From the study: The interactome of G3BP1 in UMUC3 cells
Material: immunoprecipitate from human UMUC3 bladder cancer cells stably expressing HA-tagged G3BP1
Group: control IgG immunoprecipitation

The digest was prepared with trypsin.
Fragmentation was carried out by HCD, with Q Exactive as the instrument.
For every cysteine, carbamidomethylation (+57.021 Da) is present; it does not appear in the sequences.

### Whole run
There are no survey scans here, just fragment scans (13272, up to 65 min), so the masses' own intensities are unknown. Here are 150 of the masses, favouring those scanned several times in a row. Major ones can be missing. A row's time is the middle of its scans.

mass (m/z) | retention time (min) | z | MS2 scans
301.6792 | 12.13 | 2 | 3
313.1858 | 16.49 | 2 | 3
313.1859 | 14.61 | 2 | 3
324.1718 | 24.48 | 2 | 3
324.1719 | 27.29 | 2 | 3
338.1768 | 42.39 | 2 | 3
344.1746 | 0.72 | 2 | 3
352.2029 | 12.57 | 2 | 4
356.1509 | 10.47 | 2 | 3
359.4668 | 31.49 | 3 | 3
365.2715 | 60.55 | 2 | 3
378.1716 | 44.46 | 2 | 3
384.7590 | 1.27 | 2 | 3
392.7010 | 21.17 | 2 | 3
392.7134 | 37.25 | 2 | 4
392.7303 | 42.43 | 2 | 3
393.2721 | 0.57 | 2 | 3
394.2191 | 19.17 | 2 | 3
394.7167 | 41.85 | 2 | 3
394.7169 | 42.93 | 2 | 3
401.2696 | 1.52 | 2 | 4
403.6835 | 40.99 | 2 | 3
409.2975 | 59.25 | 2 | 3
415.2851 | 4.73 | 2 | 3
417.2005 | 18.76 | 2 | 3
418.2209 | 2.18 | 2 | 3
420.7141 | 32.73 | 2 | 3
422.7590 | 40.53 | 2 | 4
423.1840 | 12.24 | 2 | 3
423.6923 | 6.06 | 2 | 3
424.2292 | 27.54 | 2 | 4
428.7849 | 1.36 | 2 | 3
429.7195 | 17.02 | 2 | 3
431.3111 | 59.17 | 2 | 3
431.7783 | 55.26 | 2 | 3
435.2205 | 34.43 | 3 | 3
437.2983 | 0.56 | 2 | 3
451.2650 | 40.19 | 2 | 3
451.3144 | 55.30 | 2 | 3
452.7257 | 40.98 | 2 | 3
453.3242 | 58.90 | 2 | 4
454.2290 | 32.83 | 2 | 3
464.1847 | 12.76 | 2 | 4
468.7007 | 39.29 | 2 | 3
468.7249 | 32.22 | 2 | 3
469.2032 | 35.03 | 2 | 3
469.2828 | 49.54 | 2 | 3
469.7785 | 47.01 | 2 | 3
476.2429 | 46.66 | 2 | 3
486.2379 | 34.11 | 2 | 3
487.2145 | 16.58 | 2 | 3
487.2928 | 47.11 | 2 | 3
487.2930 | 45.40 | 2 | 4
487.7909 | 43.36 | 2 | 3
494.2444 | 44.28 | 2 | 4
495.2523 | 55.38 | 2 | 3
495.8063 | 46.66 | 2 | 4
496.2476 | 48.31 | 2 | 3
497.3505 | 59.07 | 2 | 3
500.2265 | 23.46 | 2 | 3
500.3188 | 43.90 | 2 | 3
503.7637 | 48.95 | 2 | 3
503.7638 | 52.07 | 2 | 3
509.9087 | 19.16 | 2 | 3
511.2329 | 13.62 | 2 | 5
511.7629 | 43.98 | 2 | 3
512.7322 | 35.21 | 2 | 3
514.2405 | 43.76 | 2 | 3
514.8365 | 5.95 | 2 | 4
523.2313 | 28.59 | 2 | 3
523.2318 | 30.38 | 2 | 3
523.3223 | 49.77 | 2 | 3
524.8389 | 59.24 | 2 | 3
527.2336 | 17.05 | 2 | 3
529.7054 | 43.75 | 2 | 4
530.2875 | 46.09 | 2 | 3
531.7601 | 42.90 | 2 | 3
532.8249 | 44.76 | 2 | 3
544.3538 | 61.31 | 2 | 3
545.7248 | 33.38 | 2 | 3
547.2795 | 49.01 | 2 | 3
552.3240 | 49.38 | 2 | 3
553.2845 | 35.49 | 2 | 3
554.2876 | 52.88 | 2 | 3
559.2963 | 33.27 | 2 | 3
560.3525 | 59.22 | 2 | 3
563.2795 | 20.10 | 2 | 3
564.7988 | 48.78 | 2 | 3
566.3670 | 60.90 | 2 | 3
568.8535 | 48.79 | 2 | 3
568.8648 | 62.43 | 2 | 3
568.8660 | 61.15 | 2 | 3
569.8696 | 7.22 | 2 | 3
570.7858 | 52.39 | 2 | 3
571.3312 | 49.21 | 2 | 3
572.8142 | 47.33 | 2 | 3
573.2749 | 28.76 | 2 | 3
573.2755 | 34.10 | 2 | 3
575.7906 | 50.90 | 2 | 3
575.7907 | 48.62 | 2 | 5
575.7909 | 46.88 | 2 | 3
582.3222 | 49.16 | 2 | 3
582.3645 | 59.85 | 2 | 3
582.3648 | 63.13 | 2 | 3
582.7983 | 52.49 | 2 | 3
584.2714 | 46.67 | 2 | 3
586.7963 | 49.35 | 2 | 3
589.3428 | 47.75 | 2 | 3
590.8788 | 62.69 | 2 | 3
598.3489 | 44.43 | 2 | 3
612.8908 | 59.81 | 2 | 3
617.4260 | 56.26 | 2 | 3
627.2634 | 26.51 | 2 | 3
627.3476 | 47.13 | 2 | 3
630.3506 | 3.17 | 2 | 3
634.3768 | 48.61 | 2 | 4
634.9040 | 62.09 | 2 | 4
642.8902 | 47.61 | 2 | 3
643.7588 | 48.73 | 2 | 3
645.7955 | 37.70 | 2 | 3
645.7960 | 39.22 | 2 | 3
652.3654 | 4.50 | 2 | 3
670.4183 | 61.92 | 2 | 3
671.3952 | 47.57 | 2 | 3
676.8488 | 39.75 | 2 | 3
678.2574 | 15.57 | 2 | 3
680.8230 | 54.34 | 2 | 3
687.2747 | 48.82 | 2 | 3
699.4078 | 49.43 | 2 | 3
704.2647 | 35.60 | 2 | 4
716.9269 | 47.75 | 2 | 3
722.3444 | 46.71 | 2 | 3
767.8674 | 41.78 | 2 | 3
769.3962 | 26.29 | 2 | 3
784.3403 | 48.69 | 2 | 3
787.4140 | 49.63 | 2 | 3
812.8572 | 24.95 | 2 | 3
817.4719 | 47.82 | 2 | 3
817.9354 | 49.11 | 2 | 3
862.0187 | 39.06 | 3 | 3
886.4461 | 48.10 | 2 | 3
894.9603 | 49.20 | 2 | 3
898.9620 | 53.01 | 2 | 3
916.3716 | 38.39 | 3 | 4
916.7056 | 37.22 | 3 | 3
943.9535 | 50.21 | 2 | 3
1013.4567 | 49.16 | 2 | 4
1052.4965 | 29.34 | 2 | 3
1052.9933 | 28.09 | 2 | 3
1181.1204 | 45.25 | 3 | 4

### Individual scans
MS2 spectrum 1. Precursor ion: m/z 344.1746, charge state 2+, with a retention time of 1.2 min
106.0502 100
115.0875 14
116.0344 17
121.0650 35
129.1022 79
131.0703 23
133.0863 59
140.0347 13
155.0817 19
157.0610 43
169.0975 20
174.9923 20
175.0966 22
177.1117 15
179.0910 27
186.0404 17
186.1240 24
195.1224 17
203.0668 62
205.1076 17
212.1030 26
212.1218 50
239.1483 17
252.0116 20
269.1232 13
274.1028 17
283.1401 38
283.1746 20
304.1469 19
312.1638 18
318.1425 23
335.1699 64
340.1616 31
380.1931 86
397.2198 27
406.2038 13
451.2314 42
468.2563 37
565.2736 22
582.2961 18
Likeliest peptide: KGPNANS
Confidence in the match: strong
Peak identities:
* 106.0502 = y1
* 155.0817 = int(GP)
* 169.0975 = b2-NH3
* 186.1240 = b2
* 203.0668 = y2-NH3
* 212.1030 = int(PN)
* 269.1232 = int(GPN)
* 274.1028 = y3-NH3
* 283.1401 = b6-NH3++
* 283.1746 = b3
* 335.1699 = precursor-H2O++
* 340.1616 = int(GPNA)
* 380.1931 = b4-NH3
* 397.2198 = b4
* 451.2314 = b5-NH3
* 468.2563 = b5
* 565.2736 = b6-NH3
* 582.2961 = b6

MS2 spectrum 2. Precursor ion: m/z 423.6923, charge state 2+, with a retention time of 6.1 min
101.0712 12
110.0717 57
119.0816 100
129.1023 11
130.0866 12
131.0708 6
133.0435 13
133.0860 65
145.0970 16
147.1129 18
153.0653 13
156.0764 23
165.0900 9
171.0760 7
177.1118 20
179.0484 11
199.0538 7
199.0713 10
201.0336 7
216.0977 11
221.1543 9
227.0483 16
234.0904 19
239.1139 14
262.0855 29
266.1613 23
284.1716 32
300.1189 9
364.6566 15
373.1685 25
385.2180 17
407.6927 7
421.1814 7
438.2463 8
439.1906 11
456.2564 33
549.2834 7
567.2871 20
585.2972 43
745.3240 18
Likeliest peptide: TCEATHK
Confidence in the match: very strong
Peak identities:
* 110.0717 = imm(H)
* 129.1023 = y1-H2O
* 130.0866 = y1-NH3
* 133.0435 = imm(C(cam))
* 147.1129 = y1
* 234.0904 = a2
* 239.1139 = int(TH)
* 262.0855 = b2
* 266.1613 = y2-H2O
* 284.1716 = y2
* 364.6566 = y6-NH3++
* 373.1685 = y6++
* 385.2180 = y3
* 438.2463 = y4-H2O
* 439.1906 = int(EATH)
* 456.2564 = y4
* 567.2871 = y5-H2O
* 585.2972 = y5
* 745.3240 = y6

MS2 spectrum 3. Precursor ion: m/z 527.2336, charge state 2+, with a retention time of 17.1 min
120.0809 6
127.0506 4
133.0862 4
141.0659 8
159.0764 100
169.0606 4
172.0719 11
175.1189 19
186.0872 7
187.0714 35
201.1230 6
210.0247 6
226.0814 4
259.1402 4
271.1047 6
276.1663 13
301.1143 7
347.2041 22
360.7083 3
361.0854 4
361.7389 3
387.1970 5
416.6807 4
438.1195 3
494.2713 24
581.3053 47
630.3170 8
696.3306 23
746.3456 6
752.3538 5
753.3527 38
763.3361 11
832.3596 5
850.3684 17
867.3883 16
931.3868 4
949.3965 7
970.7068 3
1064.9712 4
Likeliest peptide: DANGN(deam)SFATR
Confidence in the match: very strong
Peak identities:
* 120.0809 = imm(F)
* 159.0764 = a2
* 169.0606 = b2-H2O
* 172.0719 = int(NG)
* 175.1189 = y1
* 186.0872 = int(AN)
* 187.0714 = b2
* 259.1402 = y2-NH3
* 276.1663 = y2
* 301.1143 = b3
* 347.2041 = y3
* 494.2713 = y4
* 581.3053 = y5
* 696.3306 = y6
* 753.3527 = y7
* 850.3684 = y8-NH3
* 867.3883 = y8

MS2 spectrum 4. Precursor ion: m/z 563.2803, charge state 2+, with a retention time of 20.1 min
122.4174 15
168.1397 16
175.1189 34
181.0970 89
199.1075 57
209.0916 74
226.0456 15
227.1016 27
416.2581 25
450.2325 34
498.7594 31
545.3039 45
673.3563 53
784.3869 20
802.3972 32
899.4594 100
Likeliest peptide: EPPEQELQR
Confidence in the match: very strong
Peak identities:
* 175.1189 = y1
* 199.1075 = a2
* 209.0916 = b2-H2O
* 227.1016 = b2
* 416.2581 = y3
* 450.2325 = y7++
* 498.7594 = y8++
* 545.3039 = y4
* 673.3563 = y5
* 784.3869 = y6-H2O
* 802.3972 = y6
* 899.4594 = y7

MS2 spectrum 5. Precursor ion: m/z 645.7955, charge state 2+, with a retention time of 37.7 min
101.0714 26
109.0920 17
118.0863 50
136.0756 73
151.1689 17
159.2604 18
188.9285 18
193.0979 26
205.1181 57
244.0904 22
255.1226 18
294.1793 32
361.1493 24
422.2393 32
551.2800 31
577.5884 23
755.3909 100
Likeliest peptide: ADGYEPPVQESV
Confidence in the match: strong
Peak identities:
* 101.0714 = imm(Q)
* 118.0863 = y1
* 136.0756 = imm(Y)
* 205.1181 = y2
* 244.0904 = b3
* 294.1793 = int(PPV)
* 422.2393 = int(PPVQ)
* 551.2800 = int(PPVQE)
* 755.3909 = y7

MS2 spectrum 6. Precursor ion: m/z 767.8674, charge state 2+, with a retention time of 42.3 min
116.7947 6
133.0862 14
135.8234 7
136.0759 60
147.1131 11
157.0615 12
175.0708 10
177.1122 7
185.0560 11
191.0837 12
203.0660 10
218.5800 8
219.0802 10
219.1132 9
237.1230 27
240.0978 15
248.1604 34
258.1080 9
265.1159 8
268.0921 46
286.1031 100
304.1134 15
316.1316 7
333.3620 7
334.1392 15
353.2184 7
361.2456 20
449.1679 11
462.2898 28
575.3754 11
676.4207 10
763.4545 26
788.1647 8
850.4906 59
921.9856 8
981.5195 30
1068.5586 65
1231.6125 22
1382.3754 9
Likeliest peptide: DSTYSMSSTLTLTK
Confidence in the match: very strong
Peak identities:
* 136.0759 = imm(Y)
* 147.1131 = y1
* 175.0708 = a2
* 185.0560 = b2-H2O
* 191.0837 = int(SM-CO)
* 203.0660 = b2
* 219.0802 = int(SM)
* 237.1230 = int(TY-CO)
* 248.1604 = y2
* 265.1159 = int(TY)
* 286.1031 = b3-H2O
* 304.1134 = b3
* 361.2456 = y3
* 449.1679 = b4-H2O
* 462.2898 = y4
* 575.3754 = y5
* 676.4207 = y6
* 763.4545 = y7
* 850.4906 = y8
* 981.5195 = y9
* 1068.5586 = y10
* 1231.6125 = y11

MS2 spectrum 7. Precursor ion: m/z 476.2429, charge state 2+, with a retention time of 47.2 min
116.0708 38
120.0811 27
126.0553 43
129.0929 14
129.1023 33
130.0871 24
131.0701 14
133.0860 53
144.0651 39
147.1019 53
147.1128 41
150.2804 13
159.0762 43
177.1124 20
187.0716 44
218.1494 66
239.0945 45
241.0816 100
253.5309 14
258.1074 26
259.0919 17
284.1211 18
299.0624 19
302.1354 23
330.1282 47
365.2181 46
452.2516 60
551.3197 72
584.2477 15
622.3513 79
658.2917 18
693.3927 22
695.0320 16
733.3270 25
Likeliest peptide: (ac)-TDAAVSFAK
Confidence in the match: very strong
Peak identities:
* 116.0708 = a1
* 120.0811 = imm(F)
* 129.1023 = y1-H2O
* 130.0871 = y1-NH3
* 144.0651 = b1
* 147.1128 = y1
* 159.0762 = int(DA-CO)
* 187.0716 = int(DA)
* 218.1494 = y2
* 241.0816 = b2-H2O
* 258.1074 = int(DAA)
* 259.0919 = b2
* 302.1354 = a3
* 330.1282 = b3
* 365.2181 = y3
* 452.2516 = y4
* 551.3197 = y5
* 622.3513 = y6
* 693.3927 = y7

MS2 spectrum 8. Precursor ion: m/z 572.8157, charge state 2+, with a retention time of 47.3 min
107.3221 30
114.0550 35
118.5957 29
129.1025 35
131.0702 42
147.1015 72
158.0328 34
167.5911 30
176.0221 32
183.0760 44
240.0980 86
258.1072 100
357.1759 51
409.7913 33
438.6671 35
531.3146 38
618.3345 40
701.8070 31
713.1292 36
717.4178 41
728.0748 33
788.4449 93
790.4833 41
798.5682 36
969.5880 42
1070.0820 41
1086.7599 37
Likeliest peptide: (ac)-ASGVAVSDGVIK
Confidence in the match: very strong
Peak identities:
* 114.0550 = b1
* 129.1025 = y1-H2O
* 183.0760 = b2-H2O
* 240.0980 = b3-H2O
* 258.1072 = b3
* 357.1759 = b4
* 531.3146 = y5
* 618.3345 = y6
* 717.4178 = y7
* 788.4449 = y8

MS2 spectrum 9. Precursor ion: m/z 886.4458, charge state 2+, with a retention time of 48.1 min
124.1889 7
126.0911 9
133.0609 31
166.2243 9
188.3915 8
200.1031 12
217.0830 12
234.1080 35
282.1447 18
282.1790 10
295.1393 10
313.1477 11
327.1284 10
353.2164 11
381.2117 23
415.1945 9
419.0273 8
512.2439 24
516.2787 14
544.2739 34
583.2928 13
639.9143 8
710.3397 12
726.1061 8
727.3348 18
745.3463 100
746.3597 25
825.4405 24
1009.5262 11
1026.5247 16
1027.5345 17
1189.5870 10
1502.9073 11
Likeliest peptide: TTPPSVYPLAPGSAAQTN
Confidence in the match: strong
Peak identities:
* 133.0609 = y1
* 200.1031 = int(AQ)
* 217.0830 = y2-NH3
* 234.1080 = y2
* 282.1447 = b3-H2O
* 282.1790 = int(PLA)
* 313.1477 = int(APGS)
* 381.2117 = int(PPSV)
* 415.1945 = y4-H2O
* 512.2439 = int(PGSAAQ)
* 544.2739 = int(PPSVY)
* 727.3348 = y8-H2O
* 745.3463 = y8
* 746.3597 = b7
* 1009.5262 = b10-H2O
* 1026.5247 = y11
* 1027.5345 = b10
* 1189.5870 = y12

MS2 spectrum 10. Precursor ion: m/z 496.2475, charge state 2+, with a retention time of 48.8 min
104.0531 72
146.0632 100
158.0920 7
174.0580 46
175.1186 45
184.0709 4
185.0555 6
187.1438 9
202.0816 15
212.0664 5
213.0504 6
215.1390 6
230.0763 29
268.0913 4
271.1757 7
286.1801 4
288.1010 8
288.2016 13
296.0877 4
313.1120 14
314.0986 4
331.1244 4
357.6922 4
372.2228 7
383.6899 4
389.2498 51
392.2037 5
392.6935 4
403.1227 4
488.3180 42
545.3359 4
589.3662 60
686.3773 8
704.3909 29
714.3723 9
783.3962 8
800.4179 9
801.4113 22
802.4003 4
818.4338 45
Likeliest peptide: (ac)-MNDTVTIR
Confidence in the match: very strong
Peak identities:
* 104.0531 = imm(M)
* 146.0632 = a1
* 158.0920 = y1-NH3
* 174.0580 = b1
* 175.1186 = y1
* 187.1438 = int(TI-CO)
* 202.0816 = int(ND-CO)
* 215.1390 = int(TI)
* 230.0763 = int(ND)
* 271.1757 = y2-NH3
* 286.1801 = y5-H2O++
* 288.1010 = b2
* 288.2016 = y2
* 313.1120 = int(NDT-H2O)
* 331.1244 = int(NDT)
* 372.2228 = y3-NH3
* 389.2498 = y3
* 403.1227 = b3
* 488.3180 = y4
* 589.3662 = y5
* 686.3773 = y6-H2O
* 704.3909 = y6
* 800.4179 = y7-H2O
* 801.4113 = y7-NH3
* 818.4338 = y7

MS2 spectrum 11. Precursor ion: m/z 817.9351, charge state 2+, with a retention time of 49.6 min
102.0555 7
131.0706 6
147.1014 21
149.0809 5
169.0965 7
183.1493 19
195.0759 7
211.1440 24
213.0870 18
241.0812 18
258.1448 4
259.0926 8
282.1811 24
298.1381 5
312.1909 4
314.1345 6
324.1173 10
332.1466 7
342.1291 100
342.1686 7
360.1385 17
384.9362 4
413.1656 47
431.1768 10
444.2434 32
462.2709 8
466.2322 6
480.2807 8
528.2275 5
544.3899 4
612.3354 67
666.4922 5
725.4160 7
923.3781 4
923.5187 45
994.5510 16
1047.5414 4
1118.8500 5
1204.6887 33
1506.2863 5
Likeliest peptide: (ac)-SETAPLAPTIPAPAEK
Confidence in the match: very strong
Peak identities:
* 102.0555 = a1
* 169.0965 = int(AP)
* 183.1493 = int(PL-CO)
* 211.1440 = int(PL)
* 241.0812 = b2-H2O
* 258.1448 = y2-H2O
* 259.0926 = b2
* 282.1811 = int(APL)
* 298.1381 = int(PAE)
* 312.1909 = int(PTI)
* 332.1466 = a3
* 342.1291 = b3-H2O
* 360.1385 = b3
* 413.1656 = b4-H2O
* 431.1768 = b4
* 444.2434 = y4
* 480.2807 = int(PLAPT)
* 528.2275 = b5
* 612.3354 = y6
* 725.4160 = y7
* 923.5187 = y9
* 994.5510 = y10
* 1204.6887 = y12

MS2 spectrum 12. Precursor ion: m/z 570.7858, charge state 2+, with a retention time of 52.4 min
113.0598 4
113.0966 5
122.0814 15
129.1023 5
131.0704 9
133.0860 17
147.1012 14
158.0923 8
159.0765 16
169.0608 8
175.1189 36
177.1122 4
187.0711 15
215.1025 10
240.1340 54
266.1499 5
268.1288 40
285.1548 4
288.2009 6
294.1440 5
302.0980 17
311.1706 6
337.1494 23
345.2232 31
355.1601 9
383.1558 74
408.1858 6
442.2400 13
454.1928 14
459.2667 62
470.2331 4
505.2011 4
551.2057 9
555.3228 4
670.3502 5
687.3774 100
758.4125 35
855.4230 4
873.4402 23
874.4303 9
Likeliest peptide: (pyro)-QGVDADINGLR
Confidence in the match: very strong
Peak identities:
* 158.0923 = y1-NH3
* 159.0765 = int(DA-CO)
* 169.0608 = b2
* 175.1189 = y1
* 187.0711 = int(DA)
* 215.1025 = int(VD)
* 240.1340 = a3
* 268.1288 = b3
* 285.1548 = int(ING)
* 288.2009 = y2
* 302.0980 = int(DAD)
* 345.2232 = y3
* 355.1601 = a4
* 383.1558 = b4
* 442.2400 = y4-NH3
* 454.1928 = b5
* 459.2667 = y4
* 551.2057 = b6-H2O
* 555.3228 = y5-NH3
* 670.3502 = y6-NH3
* 687.3774 = y6
* 758.4125 = y7
* 855.4230 = y8-H2O
* 873.4402 = y8

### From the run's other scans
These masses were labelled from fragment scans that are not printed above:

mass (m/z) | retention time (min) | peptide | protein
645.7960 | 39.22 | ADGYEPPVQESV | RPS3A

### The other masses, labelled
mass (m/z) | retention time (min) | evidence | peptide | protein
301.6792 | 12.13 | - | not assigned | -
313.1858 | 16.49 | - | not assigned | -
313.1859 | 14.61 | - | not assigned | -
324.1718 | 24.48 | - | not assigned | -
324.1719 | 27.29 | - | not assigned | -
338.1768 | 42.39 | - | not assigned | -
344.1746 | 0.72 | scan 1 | KGPNANS | FAU
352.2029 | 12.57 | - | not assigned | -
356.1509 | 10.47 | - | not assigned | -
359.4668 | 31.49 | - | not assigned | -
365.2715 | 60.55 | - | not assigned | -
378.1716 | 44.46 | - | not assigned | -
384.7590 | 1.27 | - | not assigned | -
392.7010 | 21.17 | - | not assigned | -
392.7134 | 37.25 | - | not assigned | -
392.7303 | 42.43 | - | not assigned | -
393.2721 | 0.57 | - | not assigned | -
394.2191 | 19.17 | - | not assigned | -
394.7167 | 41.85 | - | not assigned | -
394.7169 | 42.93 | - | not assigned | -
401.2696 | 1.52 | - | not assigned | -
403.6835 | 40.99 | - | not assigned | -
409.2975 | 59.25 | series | probably an ethoxylated polymer, one of a series with steps of C2H4O | -
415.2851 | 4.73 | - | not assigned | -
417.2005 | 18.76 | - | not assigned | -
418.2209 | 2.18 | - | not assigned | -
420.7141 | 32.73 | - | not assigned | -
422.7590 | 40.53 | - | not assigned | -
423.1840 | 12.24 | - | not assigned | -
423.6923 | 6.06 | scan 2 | TCEATHK | -
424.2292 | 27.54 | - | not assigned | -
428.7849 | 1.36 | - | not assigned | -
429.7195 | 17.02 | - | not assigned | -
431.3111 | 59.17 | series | probably an ethoxylated polymer, one of a series with steps of C2H4O | -
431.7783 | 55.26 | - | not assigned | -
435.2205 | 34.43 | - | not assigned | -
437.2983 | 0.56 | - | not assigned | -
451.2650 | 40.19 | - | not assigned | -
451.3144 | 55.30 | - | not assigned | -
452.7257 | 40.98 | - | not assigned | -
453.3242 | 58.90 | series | probably an ethoxylated polymer, one of a series with steps of C2H4O | -
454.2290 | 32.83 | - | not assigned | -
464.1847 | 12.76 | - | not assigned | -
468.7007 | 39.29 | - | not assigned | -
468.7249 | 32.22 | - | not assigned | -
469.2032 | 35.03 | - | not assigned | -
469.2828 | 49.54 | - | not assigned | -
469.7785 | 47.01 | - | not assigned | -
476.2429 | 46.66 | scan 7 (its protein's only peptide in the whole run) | (ac)-TDAAVSFAK | SLC25A5 (rests on one peptide)
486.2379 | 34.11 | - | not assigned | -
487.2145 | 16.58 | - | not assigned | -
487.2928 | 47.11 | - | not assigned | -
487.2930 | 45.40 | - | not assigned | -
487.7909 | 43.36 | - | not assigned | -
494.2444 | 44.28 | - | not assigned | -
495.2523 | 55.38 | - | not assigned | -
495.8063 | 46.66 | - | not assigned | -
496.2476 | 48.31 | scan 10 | (ac)-MNDTVTIR | RPS24
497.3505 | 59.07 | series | probably an ethoxylated polymer, one of a series with steps of C2H4O | -
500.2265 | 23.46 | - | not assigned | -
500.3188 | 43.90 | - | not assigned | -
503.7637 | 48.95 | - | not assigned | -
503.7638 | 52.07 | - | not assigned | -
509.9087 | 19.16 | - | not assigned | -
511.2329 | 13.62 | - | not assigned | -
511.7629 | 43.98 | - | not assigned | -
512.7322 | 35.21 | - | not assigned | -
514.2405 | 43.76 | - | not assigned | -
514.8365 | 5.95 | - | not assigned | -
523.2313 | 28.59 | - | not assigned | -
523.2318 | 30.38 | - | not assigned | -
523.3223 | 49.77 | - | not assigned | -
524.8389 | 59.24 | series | probably an ethoxylated polymer, one of a series with steps of C2H4O | -
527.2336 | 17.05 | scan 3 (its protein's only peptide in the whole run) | DANGN(deam)SFATR | RPS4X (or a close relative) (rests on one peptide)
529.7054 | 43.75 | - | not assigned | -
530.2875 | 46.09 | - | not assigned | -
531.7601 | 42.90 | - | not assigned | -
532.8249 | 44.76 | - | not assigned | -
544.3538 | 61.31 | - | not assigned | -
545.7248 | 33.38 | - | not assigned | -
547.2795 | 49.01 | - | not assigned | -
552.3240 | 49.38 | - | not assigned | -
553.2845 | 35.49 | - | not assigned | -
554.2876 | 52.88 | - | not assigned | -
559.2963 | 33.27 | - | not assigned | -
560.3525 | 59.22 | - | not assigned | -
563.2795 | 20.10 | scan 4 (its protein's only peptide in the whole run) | EPPEQELQR | RP9 (rests on one peptide)
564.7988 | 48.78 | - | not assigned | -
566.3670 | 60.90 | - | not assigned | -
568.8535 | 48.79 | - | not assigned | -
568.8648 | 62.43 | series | probably an ethoxylated polymer, one of a series with steps of C2H4O | -
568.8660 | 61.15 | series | probably an ethoxylated polymer, one of a series with steps of C2H4O | -
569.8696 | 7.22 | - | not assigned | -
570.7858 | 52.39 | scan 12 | (pyro)-QGVDADINGLR | KRT9 (or a close relative), a contaminant
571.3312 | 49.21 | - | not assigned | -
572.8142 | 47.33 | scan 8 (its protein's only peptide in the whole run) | (ac)-ASGVAVSDGVIK | CFL1 (rests on one peptide)
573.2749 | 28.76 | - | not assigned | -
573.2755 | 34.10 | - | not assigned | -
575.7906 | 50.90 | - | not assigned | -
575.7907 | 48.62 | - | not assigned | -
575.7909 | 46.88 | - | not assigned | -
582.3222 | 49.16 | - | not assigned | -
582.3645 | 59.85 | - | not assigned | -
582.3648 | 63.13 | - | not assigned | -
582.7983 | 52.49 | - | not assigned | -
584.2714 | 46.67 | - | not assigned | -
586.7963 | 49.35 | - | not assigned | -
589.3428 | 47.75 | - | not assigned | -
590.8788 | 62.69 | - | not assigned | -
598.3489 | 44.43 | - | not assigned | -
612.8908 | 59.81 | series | probably an ethoxylated polymer, one of a series with steps of C2H4O | -
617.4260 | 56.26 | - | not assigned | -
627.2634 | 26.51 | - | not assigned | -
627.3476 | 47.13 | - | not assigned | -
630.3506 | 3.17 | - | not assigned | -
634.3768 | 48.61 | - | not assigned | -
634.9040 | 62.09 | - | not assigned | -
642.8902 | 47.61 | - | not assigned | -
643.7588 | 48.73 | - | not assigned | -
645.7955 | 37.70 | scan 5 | ADGYEPPVQESV | RPS3A
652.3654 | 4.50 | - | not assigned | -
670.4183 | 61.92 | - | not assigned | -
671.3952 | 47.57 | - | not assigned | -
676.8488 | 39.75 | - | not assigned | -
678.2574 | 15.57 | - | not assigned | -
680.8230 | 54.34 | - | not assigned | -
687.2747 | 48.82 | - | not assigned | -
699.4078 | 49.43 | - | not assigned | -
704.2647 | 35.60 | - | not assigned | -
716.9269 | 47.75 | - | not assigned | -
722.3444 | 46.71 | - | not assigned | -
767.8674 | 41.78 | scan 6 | DSTYSMSSTLTLTK | -
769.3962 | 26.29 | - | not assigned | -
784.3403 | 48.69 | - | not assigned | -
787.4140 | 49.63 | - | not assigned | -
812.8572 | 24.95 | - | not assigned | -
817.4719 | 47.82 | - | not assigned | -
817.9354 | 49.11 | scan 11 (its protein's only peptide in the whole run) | (ac)-SETAPLAPTIPAPAEK | H1-3 (rests on one peptide)
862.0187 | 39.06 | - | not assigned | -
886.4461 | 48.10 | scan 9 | TTPPSVYPLAPGSAAQTN | -
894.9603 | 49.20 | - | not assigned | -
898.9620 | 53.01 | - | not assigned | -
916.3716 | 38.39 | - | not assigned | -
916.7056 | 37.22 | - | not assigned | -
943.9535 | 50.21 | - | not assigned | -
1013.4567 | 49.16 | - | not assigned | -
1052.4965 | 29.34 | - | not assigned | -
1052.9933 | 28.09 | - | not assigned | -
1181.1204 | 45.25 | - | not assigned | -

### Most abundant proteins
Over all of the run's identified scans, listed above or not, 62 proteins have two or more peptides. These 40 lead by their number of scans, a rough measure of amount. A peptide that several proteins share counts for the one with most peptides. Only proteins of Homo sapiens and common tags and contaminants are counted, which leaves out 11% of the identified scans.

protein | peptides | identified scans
Keratin, type II cytoskeletal 1 (KRT1, P04264), a common contaminant | 17 | 25
Small ribosomal subunit protein eS24 (RPS24, P62847) | 2 | 23
Keratin, type I cytoskeletal 10 (KRT10, P13645), a common contaminant | 16 | 22
Small ribosomal subunit protein uS13 (RPS18, P62269) | 8 | 17
Keratin, type I cytoskeletal 9 (KRT9, P35527), a common contaminant | 10 | 16
Plectin (PLEC, Q15149) | 14 | 14
Small ribosomal subunit protein uS7 (RPS5, P46782) | 6 | 12
Small ribosomal subunit protein uS17 (RPS11, P62280) | 3 | 12
Keratin, type II cytoskeletal 2 epidermal (KRT2, P35908), a common contaminant | 10 | 11
Small ribosomal subunit protein eS1 (RPS3A, P61247) | 3 | 9
Ubiquitin-like FUBI-ribosomal protein eS30 fusion protein (FAU, P62861) | 2 | 9
Putative RNA-binding protein Luc7-like 2 (LUC7L2, Q9Y383) | 5 | 8
Small ribosomal subunit protein uS15 (RPS13, P62277) | 2 | 7
Small ribosomal subunit protein eS25 (RPS25, P62851) | 5 | 6
Small ribosomal subunit protein eS7 (RPS7, P62081) | 5 | 6
Small ribosomal subunit protein uS9 (RPS16, P62249) | 5 | 6
Keratin, type II cytoskeletal 6A (KRT6A, P02538) (or a close relative), a common contaminant | 3 | 6
Histone H1.2 (H1-2, P16403) | 3 | 6
Large ribosomal subunit protein uL24 (RPL26, P61254) | 3 | 6
Stress-70 protein, mitochondrial (HSPA9, P38646) | 4 | 5
Heat shock cognate 71 kDa protein (HSPA8, P11142) | 4 | 4
Myosin-9 (MYH9, P35579) | 4 | 4
Large ribosomal subunit protein uL14 (RPL23, P62829) | 4 | 4
Small ribosomal subunit protein eS6 (RPS6, P62753) | 3 | 4
Large ribosomal subunit protein uL29 (RPL35, P42766) | 3 | 4
E3 ubiquitin-protein ligase TRIM21 (TRIM21, P19474) | 3 | 4
Trypsin (P00761, Sus scrofa), a common contaminant | 3 | 4
RNA-binding protein 39 (RBM39, Q14498) | 2 | 4
Actin, cytoplasmic 2 (ACTG1, P63261) | 3 | 3
Desmoplakin (DSP, P15924) | 3 | 3
Pre-mRNA-processing-splicing factor 8 (PRPF8, Q6P2Q9) | 3 | 3
Serine/arginine repetitive matrix protein 1 (SRRM1, Q8IYB3) | 3 | 3
Serine/arginine repetitive matrix protein 2 (SRRM2, Q9UQ35) | 3 | 3
Albumin (ALB, P02768) | 3 | 3
Keratin, type I cytoskeletal 14 (KRT14, P02533), a common contaminant | 3 | 3
Vimentin (VIM, P08670) | 3 | 3
Large ribosomal subunit protein uL5 (RPL11, P62913) | 3 | 3
Alpha-2-HS-glycoprotein (AHSG, P12763, Bos taurus), a common contaminant | 3 | 3
ATP synthase F(1) complex subunit gamma, mitochondrial (ATP5F1C, P36542) | 2 | 3
Ribosomal protein eL42-like (RPL36AL, Q969Q0) | 2 | 3